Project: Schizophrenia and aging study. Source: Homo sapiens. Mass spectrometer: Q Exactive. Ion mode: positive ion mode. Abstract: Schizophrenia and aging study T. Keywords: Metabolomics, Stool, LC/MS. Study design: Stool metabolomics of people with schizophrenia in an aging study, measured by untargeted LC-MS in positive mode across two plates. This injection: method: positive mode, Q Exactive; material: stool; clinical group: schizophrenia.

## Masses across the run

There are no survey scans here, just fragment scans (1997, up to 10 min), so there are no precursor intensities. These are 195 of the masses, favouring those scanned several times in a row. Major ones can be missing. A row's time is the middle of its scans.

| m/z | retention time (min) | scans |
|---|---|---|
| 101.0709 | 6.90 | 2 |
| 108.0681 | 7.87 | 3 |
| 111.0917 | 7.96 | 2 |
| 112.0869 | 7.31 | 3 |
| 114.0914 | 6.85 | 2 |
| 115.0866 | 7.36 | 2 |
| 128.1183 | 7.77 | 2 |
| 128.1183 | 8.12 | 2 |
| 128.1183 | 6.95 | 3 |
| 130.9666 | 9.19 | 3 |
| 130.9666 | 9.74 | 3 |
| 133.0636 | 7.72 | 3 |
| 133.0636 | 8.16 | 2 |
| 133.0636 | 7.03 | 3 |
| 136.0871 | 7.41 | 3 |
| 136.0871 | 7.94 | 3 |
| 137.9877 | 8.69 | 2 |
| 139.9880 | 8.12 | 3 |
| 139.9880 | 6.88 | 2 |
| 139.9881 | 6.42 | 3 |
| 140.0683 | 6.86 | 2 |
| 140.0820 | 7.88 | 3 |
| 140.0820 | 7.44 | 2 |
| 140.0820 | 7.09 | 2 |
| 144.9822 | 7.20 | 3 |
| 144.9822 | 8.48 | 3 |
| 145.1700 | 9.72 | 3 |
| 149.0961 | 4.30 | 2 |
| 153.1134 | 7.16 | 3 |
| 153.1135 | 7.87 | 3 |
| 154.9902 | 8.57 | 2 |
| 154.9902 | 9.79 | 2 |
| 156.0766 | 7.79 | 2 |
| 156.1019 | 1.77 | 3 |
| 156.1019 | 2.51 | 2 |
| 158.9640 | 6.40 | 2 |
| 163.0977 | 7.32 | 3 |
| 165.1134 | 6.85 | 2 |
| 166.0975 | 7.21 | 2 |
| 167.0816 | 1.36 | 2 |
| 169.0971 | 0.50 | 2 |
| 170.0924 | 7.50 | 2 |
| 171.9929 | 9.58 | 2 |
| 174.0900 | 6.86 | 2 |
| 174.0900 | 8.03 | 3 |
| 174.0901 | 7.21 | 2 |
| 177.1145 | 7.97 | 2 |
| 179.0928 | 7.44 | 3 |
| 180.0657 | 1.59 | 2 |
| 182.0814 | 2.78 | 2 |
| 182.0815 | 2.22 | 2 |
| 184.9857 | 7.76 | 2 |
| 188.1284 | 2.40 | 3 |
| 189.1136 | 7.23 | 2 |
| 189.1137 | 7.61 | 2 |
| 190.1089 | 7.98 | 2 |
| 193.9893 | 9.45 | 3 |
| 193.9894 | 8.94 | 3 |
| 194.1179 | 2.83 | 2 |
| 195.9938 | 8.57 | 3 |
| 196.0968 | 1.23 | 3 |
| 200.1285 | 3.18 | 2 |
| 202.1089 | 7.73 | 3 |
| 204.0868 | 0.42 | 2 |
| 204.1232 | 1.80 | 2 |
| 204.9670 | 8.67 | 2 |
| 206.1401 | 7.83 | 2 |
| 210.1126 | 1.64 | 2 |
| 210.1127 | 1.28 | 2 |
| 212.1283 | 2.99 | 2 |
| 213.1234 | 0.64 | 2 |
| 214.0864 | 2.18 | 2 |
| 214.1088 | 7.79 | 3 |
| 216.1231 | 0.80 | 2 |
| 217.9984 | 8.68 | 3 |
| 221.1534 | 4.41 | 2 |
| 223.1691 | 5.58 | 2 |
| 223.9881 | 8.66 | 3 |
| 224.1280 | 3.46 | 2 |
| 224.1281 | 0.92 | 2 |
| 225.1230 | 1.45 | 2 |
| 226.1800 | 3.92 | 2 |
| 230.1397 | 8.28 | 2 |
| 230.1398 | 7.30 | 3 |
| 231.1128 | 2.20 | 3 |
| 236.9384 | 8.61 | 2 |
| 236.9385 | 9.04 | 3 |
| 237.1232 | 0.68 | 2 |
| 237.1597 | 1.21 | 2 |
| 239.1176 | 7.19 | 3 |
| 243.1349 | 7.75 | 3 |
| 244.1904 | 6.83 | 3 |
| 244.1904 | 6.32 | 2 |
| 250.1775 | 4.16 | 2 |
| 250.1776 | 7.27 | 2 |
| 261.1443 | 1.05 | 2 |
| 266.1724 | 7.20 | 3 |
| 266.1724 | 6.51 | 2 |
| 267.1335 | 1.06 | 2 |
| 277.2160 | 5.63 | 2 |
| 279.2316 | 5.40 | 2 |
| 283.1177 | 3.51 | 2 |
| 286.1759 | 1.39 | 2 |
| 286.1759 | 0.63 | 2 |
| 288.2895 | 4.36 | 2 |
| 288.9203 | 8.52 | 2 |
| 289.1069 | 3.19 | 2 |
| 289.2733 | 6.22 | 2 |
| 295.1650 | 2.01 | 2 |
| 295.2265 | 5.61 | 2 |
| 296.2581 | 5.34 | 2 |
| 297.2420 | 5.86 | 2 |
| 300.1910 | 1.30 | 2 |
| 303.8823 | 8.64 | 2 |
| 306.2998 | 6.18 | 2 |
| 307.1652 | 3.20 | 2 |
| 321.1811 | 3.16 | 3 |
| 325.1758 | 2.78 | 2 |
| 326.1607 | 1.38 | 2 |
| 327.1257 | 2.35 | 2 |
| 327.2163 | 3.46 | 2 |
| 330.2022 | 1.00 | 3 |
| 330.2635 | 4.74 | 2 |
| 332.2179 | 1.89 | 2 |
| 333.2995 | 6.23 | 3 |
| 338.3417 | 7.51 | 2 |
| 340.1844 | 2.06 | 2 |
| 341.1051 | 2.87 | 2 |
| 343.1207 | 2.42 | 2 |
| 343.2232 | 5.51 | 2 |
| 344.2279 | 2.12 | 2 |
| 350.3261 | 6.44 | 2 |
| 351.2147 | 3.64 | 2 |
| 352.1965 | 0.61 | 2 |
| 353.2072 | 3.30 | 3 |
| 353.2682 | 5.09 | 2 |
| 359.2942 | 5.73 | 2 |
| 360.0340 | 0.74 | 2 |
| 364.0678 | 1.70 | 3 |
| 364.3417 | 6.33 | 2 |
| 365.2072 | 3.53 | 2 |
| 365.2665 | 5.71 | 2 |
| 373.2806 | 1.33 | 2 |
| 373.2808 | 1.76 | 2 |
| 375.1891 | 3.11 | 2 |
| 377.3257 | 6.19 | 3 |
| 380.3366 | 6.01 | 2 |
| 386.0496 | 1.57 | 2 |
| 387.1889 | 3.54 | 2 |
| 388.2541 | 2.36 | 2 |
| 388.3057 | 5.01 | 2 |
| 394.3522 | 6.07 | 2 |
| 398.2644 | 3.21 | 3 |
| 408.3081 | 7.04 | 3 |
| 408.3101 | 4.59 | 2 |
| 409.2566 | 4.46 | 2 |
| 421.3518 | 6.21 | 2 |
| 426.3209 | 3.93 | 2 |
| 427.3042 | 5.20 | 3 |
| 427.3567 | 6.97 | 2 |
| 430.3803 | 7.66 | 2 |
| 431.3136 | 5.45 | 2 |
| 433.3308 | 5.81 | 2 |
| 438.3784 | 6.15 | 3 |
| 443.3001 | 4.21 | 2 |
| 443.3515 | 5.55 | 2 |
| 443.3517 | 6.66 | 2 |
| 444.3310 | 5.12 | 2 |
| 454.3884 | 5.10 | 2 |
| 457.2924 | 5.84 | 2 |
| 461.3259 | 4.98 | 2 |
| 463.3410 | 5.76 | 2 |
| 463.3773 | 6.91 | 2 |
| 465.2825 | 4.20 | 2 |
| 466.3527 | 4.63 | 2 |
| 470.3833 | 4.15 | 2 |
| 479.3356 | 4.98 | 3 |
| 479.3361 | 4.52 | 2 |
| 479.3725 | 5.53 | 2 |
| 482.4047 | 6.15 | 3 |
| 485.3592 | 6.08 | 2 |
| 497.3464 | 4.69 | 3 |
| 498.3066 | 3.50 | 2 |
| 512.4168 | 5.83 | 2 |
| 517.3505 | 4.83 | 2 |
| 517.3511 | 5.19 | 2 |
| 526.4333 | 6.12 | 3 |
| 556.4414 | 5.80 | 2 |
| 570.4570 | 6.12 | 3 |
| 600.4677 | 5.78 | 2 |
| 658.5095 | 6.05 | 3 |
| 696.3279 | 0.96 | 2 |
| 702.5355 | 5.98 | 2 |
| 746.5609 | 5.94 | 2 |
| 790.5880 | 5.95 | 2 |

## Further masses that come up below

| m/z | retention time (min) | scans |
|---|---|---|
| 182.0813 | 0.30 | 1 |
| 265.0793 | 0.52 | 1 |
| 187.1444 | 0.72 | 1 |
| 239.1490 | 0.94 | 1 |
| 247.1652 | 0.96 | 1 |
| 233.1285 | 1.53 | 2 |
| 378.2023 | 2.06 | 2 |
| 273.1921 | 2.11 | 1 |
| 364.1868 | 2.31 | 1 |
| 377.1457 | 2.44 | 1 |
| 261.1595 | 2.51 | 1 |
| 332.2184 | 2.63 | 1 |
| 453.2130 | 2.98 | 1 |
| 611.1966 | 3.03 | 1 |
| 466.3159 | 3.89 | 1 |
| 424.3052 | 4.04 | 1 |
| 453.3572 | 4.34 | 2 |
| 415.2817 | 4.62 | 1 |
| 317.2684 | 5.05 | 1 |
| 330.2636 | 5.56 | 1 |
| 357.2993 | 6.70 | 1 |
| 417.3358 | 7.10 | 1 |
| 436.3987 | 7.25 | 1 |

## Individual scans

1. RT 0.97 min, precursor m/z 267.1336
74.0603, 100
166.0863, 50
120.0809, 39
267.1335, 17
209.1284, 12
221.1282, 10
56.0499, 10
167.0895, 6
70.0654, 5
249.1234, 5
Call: Level 2: H-Thr-Phe-OH | C13H18N2O4 | [M+H]+ | CC(O)C(N)C(=O)NC(Cc1ccccc1)C(=O)O.
Peaks:
  56.0499: C3H6N+
  70.0654: C4H8N+ (loss of C9H11NO4)
  74.0603: C3H8NO+ (loss of C10H11NO3)
  120.0809: C8H10N+ phenylalanine immonium
  166.0863: C9H12NO2+ (piece *NC(Cc1ccccc1)C(=O)O)
  221.1282: C12H17N2O2+ (loss of CH2O2)
  249.1234: C13H17N2O3+ (loss of H2O)
  267.1335: precursor

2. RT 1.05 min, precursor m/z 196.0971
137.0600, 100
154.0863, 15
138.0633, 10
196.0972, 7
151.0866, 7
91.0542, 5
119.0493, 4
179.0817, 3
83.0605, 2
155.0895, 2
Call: Neutral formula C10H13NO3 ([M+H]+); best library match N-Acetyldopamine, SMILES CC(=O)NCCc1ccc(O)c(O)c1. Stereochemistry is not determined.
Peaks:
  91.0542: C7H7+ benzyl/tropylium
  119.0493: C8H7O+ (loss of C2H7NO2)
  137.0600: C8H9O2+ (piece *CCc1ccc(O)c(O)c1)
  154.0863: C8H12NO2+ (loss of C2H2O)
  196.0972: precursor

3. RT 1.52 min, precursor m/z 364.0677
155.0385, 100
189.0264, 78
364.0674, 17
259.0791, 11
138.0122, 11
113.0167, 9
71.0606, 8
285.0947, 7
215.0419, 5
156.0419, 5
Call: Tentatively CC1N=C(CCSCc2csc(N=C(N)N)n2)NS(=O)(=O)N1 (C10H17N7O2S3, [M+H]+).
Candidates for C10H17N7O2S3 [M+H]+, with the chance of each:
  64% CC1N=C(CCSCc2csc(N=C(N)N)n2)NS(=O)(=O)N1
  36% none of these
Peaks:
  71.0606: C3H7N2+
  113.0167: C4H5N2S+
  138.0122: C5H4N3S+
  155.0385: C5H7N4S+
  189.0264: C5H9N4S2+ (loss of C5H9N3O2S)
  215.0419: C7H11N4S2+ (loss of C3H7N3O2S)
  259.0791: C8H15N6S2+ (loss of C2H3NO2S)
  285.0947: C10H17N6S2+ (loss of HNO2S)
  364.0674: precursor

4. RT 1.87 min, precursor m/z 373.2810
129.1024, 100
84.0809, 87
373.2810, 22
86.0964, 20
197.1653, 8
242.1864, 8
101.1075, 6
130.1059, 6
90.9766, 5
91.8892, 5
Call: [M+H]+ of C18H36N4O4; a weak lead is Leu-Lys-Leu, CC(C)CC(N)C(=O)NC(CCCCN)C(=O)NC(CC(C)C)C(=O)O or something close to it.
Peaks:
  84.0809: C5H10N+
  86.0964: C5H12N+
  101.1075: C5H13N2+
  129.1024: C6H13N2O+
  197.1653: C11H21N2O+ (loss of C7H16N2O3)
  242.1864: C12H24N3O2+ (loss of C6H13NO2)
  373.2810: precursor

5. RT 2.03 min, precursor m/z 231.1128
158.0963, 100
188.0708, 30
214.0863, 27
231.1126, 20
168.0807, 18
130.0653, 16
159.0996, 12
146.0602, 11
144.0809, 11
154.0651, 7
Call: Putatively Tetrahydroharman-3-carboxylic acid (C13H14N2O2, [M+H]+): CC1NC(C(=O)O)Cc2c1[nH]c1ccccc21.
Peaks:
  130.0653: C9H8N+ indolylmethyl (quinolinium)
  144.0809: C10H10N+ (loss of C3H5NO2)
  146.0602: C9H8NO+ (loss of C4H7NO)
  154.0651: C11H8N+ (loss of C2H7NO2)
  158.0963: C11H12N+ (loss of C2H3NO2)
  168.0807: C12H10N+ (loss of CH5NO2)
  188.0708: C11H10NO2+ (loss of C2H5N)
  214.0863: C13H12NO2+ (loss of NH3)
  231.1126: precursor

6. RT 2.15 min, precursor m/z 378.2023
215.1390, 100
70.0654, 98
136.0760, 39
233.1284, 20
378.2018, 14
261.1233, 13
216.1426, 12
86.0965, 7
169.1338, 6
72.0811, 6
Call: [M+H]+ of C19H27N3O5; a weak lead is Tyr-Pro-Val, CC(C)C(NC(=O)C1CCCN1C(=O)C(N)Cc1ccc(O)cc1)C(=O)O or something close to it. Class: Carboxylic acids and derivatives.
Peaks:
  70.0654: C4H8N+
  72.0811: C4H10N+
  86.0965: C5H12N+
  136.0760: C8H10NO+
  169.1338: C9H17N2O+
  215.1390: C10H19N2O3+ (loss of C9H9NO2)
  233.1284: C13H17N2O2+ (loss of C6H11NO3)
  261.1233: C14H17N2O3+ (loss of C5H11NO2)
  378.2018: precursor

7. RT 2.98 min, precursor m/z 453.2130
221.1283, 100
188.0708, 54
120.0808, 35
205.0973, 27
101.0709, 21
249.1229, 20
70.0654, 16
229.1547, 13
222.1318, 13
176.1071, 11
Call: Likely CC(O)C(N)C(=O)NC(Cc1ccccc1)C(=O)NC(Cc1c[nH]c2ccccc12)C(=O)O or a close isomer (C24H28N4O5, [M+H]+).
Peaks:
  70.0654: C4H8N+
  101.0709: C4H9N2O+
  120.0808: C8H10N+
  176.1071: C11H14NO+
  188.0708: C11H10NO2+
  205.0973: C11H13N2O2+
  221.1283: C12H17N2O2+
  229.1547: C11H21N2O3+
  249.1229: C13H17N2O3+

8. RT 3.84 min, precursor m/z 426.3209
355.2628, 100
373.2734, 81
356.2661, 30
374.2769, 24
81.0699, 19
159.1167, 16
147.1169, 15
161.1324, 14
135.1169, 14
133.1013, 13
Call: Tentative: cholic acid (C24H40O5, [M+NH4]+), CC(CCC(=O)O)C1CCC2C3C(O)CC4CC(O)CCC4(C)C3CC(O)C12C, or a close isomer.
Peaks:
  81.0699: C6H9+
  133.1013: C10H13+
  135.1169: C10H15+
  147.1169: C11H15+
  159.1167: C12H15+
  161.1324: C12H17+
  355.2628: C24H35O2+
  373.2734: C24H37O3+ (loss of 2 H2O + NH3)

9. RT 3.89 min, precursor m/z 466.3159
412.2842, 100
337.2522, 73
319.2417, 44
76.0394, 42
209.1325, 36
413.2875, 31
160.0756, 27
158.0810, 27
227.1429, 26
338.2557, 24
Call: [M+H]+, C26H43NO6, CC(CCC(O)=NCC(=O)O)C1CCC2C3C(O)CC4CC(O)CCC4(C)C3CC(O)C12C, glycocholic acid [level 2].
Peaks:
  76.0394: C2H6NO2+
  158.0810: C7H12NO3+ (piece *C(C)CCC(O)=NCC(=O)O)
  209.1325: C16H17+
  227.1429: C16H19O+
  319.2417: C24H31+
  337.2522: C24H33O+
  412.2842: C26H38NO3+ (loss of 3 H2O)

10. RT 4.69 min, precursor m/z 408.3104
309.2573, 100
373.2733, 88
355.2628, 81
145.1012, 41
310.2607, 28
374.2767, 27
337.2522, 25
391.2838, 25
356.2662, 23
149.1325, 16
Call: Level 3: C24H38O4 | [M+NH4]+ | 12-Ketolithocholic acid or isomer | CC(CCC(=O)O)C1CCC2C3CCC4CC(O)CCC4(C)C3CC(=O)C12C.
Peaks:
  145.1012: C11H13+
  149.1325: C11H17+
  309.2573: C23H33+
  337.2522: C24H33O+
  355.2628: C24H35O2+ (loss of 2 H2O + NH3)
  373.2733: C24H37O3+ (loss of H2O + NH3)
  391.2838: C24H39O4+ (loss of NH3)

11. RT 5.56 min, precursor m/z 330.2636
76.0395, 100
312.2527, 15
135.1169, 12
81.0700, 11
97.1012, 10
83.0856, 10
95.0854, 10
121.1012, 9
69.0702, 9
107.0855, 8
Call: Putatively 3-hydroxyhexadecanoyl glycine (C18H35NO4, [M+H]+): O=C(CC(O)CCCCCCCCCCCCC)NCC(=O)O The spectrum does not place double bonds or branches.
Peaks:
  69.0702: C5H9+
  76.0395: C2H6NO2+
  81.0700: C6H9+
  83.0856: C6H11+
  95.0854: C7H11+
  97.1012: C7H13+
  107.0855: C8H11+
  121.1012: C9H13+
  135.1169: C10H15+
  312.2527: C18H34NO3+ (loss of H2O)

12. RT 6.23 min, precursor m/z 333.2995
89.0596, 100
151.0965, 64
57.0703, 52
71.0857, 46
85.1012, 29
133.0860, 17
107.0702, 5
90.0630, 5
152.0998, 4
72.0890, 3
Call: [M+H]+ of C19H40O4; a weak lead is 2-[2-(2-tridecoxyethoxy)ethoxy]ethanol, CCCCCCCCCCCCCOCCOCCOCCO or something close to it.
Peaks:
  57.0703: C4H9+
  71.0857: C5H11+
  85.1012: C6H13+
  107.0702: C4H11O3+
  151.0965: C6H15O4+ (loss of C13H26)

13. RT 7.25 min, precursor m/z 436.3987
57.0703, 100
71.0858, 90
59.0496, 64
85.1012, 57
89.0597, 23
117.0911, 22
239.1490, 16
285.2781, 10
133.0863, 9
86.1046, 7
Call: [M+NH4]+ of C24H50O5; a weak lead is CCCCCCCCCCCCOCC(C)OCC(C)OCC(C)OCC(C)O or something close to it.
Peaks:
  57.0703: C4H9+
  59.0496: C3H7O+
  71.0858: C5H11+
  85.1012: C6H13+
  117.0911: C6H13O2+

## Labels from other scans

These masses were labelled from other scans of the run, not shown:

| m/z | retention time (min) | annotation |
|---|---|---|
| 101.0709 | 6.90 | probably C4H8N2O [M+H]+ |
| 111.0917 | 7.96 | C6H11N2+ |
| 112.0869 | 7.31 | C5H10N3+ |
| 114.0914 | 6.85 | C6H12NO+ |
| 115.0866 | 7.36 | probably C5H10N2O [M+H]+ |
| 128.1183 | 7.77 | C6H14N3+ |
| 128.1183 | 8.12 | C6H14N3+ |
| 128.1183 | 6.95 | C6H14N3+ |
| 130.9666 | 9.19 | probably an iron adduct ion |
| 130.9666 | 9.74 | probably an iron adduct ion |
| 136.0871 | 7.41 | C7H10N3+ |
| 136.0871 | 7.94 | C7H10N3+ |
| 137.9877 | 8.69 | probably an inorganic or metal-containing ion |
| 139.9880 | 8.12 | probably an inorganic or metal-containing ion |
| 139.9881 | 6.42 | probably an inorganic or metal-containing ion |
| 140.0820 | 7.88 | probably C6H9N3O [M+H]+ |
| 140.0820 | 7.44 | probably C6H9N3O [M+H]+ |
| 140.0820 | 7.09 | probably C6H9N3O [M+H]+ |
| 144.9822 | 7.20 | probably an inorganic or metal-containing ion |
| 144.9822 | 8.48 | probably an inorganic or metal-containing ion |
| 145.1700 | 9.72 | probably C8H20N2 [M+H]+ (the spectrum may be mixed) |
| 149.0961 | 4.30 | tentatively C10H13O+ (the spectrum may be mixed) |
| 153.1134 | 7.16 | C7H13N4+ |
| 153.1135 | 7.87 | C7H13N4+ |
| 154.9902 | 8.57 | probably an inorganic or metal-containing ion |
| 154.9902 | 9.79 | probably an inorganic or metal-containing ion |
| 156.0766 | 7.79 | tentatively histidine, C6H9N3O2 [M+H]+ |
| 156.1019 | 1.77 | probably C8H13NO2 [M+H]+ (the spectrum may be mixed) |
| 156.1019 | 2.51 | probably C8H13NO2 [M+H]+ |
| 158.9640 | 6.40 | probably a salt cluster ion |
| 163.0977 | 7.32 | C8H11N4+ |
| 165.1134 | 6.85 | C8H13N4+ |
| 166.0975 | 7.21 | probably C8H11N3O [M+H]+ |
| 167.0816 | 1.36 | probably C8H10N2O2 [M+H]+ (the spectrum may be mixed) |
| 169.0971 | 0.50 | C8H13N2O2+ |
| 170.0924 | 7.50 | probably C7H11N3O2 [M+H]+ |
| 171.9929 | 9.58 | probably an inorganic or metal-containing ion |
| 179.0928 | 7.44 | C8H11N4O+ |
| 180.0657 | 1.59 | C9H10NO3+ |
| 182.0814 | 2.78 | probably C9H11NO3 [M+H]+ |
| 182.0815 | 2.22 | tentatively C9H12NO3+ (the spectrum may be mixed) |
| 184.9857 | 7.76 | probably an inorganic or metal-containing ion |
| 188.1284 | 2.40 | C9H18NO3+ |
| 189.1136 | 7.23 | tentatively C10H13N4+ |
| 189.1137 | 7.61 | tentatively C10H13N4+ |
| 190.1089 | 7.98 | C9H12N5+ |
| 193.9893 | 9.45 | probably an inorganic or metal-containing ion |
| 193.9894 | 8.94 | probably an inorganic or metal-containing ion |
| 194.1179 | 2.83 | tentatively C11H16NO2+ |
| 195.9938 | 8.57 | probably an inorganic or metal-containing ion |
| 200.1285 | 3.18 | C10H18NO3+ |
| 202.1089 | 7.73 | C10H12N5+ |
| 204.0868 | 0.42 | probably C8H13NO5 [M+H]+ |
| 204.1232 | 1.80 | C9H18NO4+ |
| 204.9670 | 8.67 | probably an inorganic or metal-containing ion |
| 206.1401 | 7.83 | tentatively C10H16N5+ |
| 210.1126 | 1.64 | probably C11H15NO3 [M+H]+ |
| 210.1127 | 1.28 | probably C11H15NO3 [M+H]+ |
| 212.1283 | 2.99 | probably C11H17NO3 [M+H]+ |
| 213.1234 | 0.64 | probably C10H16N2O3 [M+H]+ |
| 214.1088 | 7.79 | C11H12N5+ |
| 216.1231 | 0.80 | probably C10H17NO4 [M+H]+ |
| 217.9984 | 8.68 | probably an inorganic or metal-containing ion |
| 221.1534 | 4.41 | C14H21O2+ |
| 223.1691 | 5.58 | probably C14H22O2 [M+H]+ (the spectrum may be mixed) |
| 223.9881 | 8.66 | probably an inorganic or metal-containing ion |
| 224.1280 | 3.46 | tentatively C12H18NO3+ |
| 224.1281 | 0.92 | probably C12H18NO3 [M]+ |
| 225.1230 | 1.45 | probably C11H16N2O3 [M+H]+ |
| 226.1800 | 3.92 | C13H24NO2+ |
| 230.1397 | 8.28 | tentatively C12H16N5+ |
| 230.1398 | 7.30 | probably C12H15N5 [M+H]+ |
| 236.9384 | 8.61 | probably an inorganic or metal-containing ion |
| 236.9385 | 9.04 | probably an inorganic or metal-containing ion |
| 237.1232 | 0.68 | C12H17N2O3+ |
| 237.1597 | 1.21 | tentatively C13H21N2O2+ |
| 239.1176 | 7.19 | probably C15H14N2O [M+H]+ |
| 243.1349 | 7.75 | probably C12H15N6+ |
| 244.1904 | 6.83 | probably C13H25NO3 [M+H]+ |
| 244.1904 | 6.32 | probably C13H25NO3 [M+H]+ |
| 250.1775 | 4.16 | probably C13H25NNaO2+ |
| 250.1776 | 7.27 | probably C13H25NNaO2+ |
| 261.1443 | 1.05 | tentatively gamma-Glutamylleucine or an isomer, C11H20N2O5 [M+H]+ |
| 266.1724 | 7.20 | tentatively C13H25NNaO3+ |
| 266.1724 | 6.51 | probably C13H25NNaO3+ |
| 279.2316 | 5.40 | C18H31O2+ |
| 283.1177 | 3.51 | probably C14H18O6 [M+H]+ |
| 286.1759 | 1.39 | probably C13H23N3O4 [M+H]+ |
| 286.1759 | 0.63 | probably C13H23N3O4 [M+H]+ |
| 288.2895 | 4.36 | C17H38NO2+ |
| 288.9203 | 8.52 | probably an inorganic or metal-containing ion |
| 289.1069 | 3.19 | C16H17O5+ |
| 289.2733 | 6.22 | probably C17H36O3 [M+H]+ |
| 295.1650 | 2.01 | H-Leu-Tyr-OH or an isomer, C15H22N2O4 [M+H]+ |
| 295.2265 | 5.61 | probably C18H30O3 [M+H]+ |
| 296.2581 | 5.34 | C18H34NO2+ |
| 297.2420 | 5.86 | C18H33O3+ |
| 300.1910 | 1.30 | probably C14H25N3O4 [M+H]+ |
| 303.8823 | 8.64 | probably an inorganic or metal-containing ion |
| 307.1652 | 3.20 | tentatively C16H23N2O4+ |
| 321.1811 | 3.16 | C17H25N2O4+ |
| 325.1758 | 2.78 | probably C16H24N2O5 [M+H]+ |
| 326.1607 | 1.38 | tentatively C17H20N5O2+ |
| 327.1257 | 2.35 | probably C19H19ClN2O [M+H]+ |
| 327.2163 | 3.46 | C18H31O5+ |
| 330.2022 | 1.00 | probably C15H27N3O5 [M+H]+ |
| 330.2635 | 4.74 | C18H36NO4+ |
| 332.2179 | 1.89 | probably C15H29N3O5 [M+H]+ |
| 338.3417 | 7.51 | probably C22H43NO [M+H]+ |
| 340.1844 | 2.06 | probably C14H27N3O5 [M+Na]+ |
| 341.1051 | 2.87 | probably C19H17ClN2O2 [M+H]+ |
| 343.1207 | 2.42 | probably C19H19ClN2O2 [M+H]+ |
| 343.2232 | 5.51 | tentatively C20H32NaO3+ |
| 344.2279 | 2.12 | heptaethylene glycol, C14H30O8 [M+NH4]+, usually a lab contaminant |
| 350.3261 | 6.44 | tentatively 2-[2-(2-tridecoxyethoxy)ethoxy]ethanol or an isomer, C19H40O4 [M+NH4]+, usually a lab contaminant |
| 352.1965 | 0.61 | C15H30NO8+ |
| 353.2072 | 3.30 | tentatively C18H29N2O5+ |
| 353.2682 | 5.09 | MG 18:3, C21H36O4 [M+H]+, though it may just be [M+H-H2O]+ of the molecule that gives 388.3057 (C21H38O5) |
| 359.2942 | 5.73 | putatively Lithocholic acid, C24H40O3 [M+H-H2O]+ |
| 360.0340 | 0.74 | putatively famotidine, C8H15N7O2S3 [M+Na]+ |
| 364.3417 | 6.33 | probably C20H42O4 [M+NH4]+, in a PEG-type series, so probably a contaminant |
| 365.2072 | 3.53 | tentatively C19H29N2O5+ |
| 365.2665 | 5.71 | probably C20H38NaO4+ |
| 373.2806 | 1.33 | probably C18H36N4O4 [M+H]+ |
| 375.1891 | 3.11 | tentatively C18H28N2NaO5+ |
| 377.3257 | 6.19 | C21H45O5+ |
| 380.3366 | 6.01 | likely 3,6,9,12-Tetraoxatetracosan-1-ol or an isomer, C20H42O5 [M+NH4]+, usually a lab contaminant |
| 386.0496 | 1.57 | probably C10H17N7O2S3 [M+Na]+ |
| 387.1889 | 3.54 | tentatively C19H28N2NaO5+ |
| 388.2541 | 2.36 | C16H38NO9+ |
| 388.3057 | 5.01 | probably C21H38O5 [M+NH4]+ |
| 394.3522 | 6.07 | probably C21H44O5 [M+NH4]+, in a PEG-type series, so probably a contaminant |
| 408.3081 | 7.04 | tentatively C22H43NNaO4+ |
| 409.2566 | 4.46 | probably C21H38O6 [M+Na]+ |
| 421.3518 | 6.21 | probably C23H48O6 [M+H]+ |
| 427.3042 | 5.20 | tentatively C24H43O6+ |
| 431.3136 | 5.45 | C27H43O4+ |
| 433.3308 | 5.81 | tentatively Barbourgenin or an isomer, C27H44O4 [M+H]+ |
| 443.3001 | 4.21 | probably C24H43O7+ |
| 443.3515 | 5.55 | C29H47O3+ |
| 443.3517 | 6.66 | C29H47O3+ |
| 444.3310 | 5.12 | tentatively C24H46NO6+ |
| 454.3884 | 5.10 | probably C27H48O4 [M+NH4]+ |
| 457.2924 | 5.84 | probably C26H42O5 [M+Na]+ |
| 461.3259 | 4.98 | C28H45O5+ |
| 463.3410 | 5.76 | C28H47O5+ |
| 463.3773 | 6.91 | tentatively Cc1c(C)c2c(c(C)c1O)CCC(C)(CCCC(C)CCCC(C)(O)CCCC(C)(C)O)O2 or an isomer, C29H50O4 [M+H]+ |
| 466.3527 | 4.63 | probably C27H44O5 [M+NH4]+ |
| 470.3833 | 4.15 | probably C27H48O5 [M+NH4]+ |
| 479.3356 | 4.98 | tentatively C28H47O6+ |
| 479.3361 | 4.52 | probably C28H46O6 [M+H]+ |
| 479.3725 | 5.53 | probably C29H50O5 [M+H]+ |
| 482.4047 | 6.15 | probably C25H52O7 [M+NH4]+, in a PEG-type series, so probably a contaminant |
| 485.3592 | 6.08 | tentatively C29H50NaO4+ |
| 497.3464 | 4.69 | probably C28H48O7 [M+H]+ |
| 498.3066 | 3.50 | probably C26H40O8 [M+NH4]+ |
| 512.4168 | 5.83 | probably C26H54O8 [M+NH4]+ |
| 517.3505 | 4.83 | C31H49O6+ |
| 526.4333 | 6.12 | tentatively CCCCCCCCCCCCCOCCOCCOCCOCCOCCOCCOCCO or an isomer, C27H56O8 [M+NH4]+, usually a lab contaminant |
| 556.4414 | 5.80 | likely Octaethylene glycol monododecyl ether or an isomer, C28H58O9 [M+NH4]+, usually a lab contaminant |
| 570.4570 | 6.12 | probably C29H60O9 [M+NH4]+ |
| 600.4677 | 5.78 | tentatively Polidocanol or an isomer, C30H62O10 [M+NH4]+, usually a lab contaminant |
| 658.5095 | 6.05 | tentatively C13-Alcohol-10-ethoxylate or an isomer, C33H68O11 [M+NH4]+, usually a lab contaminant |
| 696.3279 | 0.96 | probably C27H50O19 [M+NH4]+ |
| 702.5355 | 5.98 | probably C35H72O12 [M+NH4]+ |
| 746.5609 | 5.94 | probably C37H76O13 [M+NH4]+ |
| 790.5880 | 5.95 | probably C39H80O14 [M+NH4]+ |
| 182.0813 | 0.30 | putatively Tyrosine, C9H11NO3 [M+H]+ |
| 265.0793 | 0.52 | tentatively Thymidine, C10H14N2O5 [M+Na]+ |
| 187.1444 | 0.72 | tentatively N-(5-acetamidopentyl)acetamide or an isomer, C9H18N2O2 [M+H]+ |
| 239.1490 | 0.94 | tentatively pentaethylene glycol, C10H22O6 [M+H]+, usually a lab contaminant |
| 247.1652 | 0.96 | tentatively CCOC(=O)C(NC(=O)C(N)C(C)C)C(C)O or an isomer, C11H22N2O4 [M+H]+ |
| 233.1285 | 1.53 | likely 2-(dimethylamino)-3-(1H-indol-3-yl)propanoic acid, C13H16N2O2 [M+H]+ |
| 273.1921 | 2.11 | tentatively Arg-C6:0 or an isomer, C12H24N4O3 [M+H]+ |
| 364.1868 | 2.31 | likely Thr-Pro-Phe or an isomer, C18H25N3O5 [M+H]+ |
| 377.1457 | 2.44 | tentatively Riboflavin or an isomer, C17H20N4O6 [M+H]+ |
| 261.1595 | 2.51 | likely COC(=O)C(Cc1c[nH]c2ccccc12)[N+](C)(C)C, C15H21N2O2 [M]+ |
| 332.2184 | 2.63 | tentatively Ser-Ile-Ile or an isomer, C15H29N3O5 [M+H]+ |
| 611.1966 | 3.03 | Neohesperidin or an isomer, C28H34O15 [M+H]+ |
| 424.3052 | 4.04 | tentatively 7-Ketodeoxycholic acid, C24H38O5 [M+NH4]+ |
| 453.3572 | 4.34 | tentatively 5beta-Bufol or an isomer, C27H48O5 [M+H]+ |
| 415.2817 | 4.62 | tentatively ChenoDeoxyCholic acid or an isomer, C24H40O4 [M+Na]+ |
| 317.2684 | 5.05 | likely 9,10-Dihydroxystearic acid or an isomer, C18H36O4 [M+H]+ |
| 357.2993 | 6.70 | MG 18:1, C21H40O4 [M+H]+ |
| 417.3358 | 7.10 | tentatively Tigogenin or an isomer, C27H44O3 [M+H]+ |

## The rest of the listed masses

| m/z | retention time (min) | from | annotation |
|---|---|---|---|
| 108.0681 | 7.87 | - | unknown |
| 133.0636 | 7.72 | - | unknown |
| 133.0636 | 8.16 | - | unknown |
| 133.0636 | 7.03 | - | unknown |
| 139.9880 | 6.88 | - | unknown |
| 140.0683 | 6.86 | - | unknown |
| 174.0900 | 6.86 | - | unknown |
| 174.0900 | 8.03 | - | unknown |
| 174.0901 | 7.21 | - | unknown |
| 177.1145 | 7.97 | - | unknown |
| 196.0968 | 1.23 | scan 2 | putatively N-Acetyldopamine, C10H13NO3 [M+H]+ |
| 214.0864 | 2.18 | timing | probably [M+H-NH3]+ of the molecule that gives 231.1128 (putatively Tetrahydroharman-3-carboxylic acid) |
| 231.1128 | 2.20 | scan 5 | putatively Tetrahydroharman-3-carboxylic acid, C13H14N2O2 [M+H]+ |
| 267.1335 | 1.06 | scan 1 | putatively H-Thr-Phe-OH, C13H18N2O4 [M+H]+ |
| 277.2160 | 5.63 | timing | probably [M+H-H2O]+ of the molecule that gives 295.2265 (C18H30O3) |
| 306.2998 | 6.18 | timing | probably [M+NH4]+ of the molecule that gives 289.2733 (C17H36O3) |
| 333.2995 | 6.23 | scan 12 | tentatively 2-[2-(2-tridecoxyethoxy)ethoxy]ethanol or an isomer, C19H40O4 [M+H]+, usually a lab contaminant |
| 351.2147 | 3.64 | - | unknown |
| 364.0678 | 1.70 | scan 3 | tentatively CC1N=C(CCSCc2csc(N=C(N)N)n2)NS(=O)(=O)N1, C10H17N7O2S3 [M+H]+ |
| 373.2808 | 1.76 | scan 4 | tentatively Leu-Lys-Leu or an isomer, C18H36N4O4 [M+H]+ |
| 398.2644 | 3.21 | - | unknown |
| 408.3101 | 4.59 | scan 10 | tentatively 12-Ketolithocholic acid or an isomer, C24H38O4 [M+NH4]+ |
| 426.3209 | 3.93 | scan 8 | tentatively cholic acid or an isomer, C24H40O5 [M+NH4]+ |
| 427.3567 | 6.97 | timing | probably [M+H-2H2O]+ of the molecule that gives 463.3773 (C29H50O4) |
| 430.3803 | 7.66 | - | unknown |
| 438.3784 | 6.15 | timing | probably [M+NH4]+ of the molecule that gives 421.3518 (C23H48O6) |
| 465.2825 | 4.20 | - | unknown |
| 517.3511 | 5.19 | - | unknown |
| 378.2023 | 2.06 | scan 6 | tentatively Tyr-Pro-Val or an isomer, C19H27N3O5 [M+H]+ |
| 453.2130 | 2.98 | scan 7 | likely CC(O)C(N)C(=O)NC(Cc1ccccc1)C(=O)NC(Cc1c[nH]c2ccccc12)C(=O)O or an isomer, C24H28N4O5 [M+H]+ |
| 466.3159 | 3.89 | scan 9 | putatively glycocholic acid, C26H43NO6 [M+H]+ |
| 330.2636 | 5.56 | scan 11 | putatively 3-hydroxyhexadecanoyl glycine or an isomer, C18H35NO4 [M+H]+ |
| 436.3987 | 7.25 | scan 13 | tentatively CCCCCCCCCCCCOCC(C)OCC(C)OCC(C)OCC(C)O or an isomer, C24H50O5 [M+NH4]+, usually a lab contaminant |

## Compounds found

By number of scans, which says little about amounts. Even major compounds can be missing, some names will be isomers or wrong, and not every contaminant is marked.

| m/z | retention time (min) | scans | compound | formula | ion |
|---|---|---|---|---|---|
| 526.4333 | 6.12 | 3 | tentatively CCCCCCCCCCCCCOCCOCCOCCOCCOCCOCCOCCO or an isomer, usually a lab contaminant | C27H56O8 | [M+NH4]+ |
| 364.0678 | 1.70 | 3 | tentatively CC1N=C(CCSCc2csc(N=C(N)N)n2)NS(=O)(=O)N1 | C10H17N7O2S3 | [M+H]+ |
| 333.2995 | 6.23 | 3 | tentatively 2-[2-(2-tridecoxyethoxy)ethoxy]ethanol or an isomer, usually a lab contaminant | C19H40O4 | [M+H]+ |
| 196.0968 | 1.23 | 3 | putatively N-Acetyldopamine | C10H13NO3 | [M+H]+ |
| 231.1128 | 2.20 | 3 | putatively Tetrahydroharman-3-carboxylic acid | C13H14N2O2 | [M+H]+ |
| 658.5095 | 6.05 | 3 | tentatively C13-Alcohol-10-ethoxylate or an isomer, usually a lab contaminant | C33H68O11 | [M+NH4]+ |
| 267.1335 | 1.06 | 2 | putatively H-Thr-Phe-OH | C13H18N2O4 | [M+H]+ |
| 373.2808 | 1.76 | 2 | tentatively Leu-Lys-Leu or an isomer | C18H36N4O4 | [M+H]+ |
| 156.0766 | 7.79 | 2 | tentatively histidine | C6H9N3O2 | [M+H]+ |
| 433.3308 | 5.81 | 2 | tentatively Barbourgenin or an isomer | C27H44O4 | [M+H]+ |
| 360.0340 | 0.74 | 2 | putatively famotidine | C8H15N7O2S3 | [M+Na]+ |
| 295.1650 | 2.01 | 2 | H-Leu-Tyr-OH or an isomer | C15H22N2O4 | [M+H]+ |
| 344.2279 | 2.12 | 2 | heptaethylene glycol, usually a lab contaminant | C14H30O8 | [M+NH4]+ |
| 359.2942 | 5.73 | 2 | putatively Lithocholic acid | C24H40O3 | [M+H-H2O]+ |
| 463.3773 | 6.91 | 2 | tentatively Cc1c(C)c2c(c(C)c1O)CCC(C)(CCCC(C)CCCC(C)(O)CCCC(C)(C)O)O2 or an isomer | C29H50O4 | [M+H]+ |
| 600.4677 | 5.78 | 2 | tentatively Polidocanol or an isomer, usually a lab contaminant | C30H62O10 | [M+NH4]+ |
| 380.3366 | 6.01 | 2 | likely 3,6,9,12-Tetraoxatetracosan-1-ol or an isomer, usually a lab contaminant | C20H42O5 | [M+NH4]+ |
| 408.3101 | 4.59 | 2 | tentatively 12-Ketolithocholic acid or an isomer | C24H38O4 | [M+NH4]+ |
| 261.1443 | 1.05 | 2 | tentatively gamma-Glutamylleucine or an isomer | C11H20N2O5 | [M+H]+ |
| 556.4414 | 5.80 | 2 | likely Octaethylene glycol monododecyl ether or an isomer, usually a lab contaminant | C28H58O9 | [M+NH4]+ |
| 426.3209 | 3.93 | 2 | tentatively cholic acid or an isomer | C24H40O5 | [M+NH4]+ |
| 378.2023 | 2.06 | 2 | tentatively Tyr-Pro-Val or an isomer | C19H27N3O5 | [M+H]+ |
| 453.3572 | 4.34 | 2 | tentatively 5beta-Bufol or an isomer | C27H48O5 | [M+H]+ |
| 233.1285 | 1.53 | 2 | likely 2-(dimethylamino)-3-(1H-indol-3-yl)propanoic acid | C13H16N2O2 | [M+H]+ |
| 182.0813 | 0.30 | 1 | putatively Tyrosine | C9H11NO3 | [M+H]+ |
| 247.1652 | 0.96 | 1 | tentatively CCOC(=O)C(NC(=O)C(N)C(C)C)C(C)O or an isomer | C11H22N2O4 | [M+H]+ |
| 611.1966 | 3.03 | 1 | Neohesperidin or an isomer | C28H34O15 | [M+H]+ |
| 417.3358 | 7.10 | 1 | tentatively Tigogenin or an isomer | C27H44O3 | [M+H]+ |
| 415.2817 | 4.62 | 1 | tentatively ChenoDeoxyCholic acid or an isomer | C24H40O4 | [M+Na]+ |
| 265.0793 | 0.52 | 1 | tentatively Thymidine | C10H14N2O5 | [M+Na]+ |
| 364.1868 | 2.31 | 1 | likely Thr-Pro-Phe or an isomer | C18H25N3O5 | [M+H]+ |
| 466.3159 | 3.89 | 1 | putatively glycocholic acid | C26H43NO6 | [M+H]+ |
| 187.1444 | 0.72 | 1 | tentatively N-(5-acetamidopentyl)acetamide or an isomer | C9H18N2O2 | [M+H]+ |
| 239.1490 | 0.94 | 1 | tentatively pentaethylene glycol, usually a lab contaminant | C10H22O6 | [M+H]+ |
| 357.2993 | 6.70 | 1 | MG 18:1 | C21H40O4 | [M+H]+ |
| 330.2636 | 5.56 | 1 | putatively 3-hydroxyhexadecanoyl glycine or an isomer | C18H35NO4 | [M+H]+ |
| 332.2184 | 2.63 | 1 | tentatively Ser-Ile-Ile or an isomer | C15H29N3O5 | [M+H]+ |
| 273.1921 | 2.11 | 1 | tentatively Arg-C6:0 or an isomer | C12H24N4O3 | [M+H]+ |
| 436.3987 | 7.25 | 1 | tentatively CCCCCCCCCCCCOCC(C)OCC(C)OCC(C)OCC(C)O or an isomer, usually a lab contaminant | C24H50O5 | [M+NH4]+ |
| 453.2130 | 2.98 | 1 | likely CC(O)C(N)C(=O)NC(Cc1ccccc1)C(=O)NC(Cc1c[nH]c2ccccc12)C(=O)O or an isomer | C24H28N4O5 | [M+H]+ |
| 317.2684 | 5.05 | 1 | likely 9,10-Dihydroxystearic acid or an isomer | C18H36O4 | [M+H]+ |
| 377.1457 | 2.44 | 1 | tentatively Riboflavin or an isomer | C17H20N4O6 | [M+H]+ |
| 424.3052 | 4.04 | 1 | tentatively 7-Ketodeoxycholic acid | C24H38O5 | [M+NH4]+ |
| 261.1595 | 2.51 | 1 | likely COC(=O)C(Cc1c[nH]c2ccccc12)[N+](C)(C)C | C15H21N2O2 | [M]+ |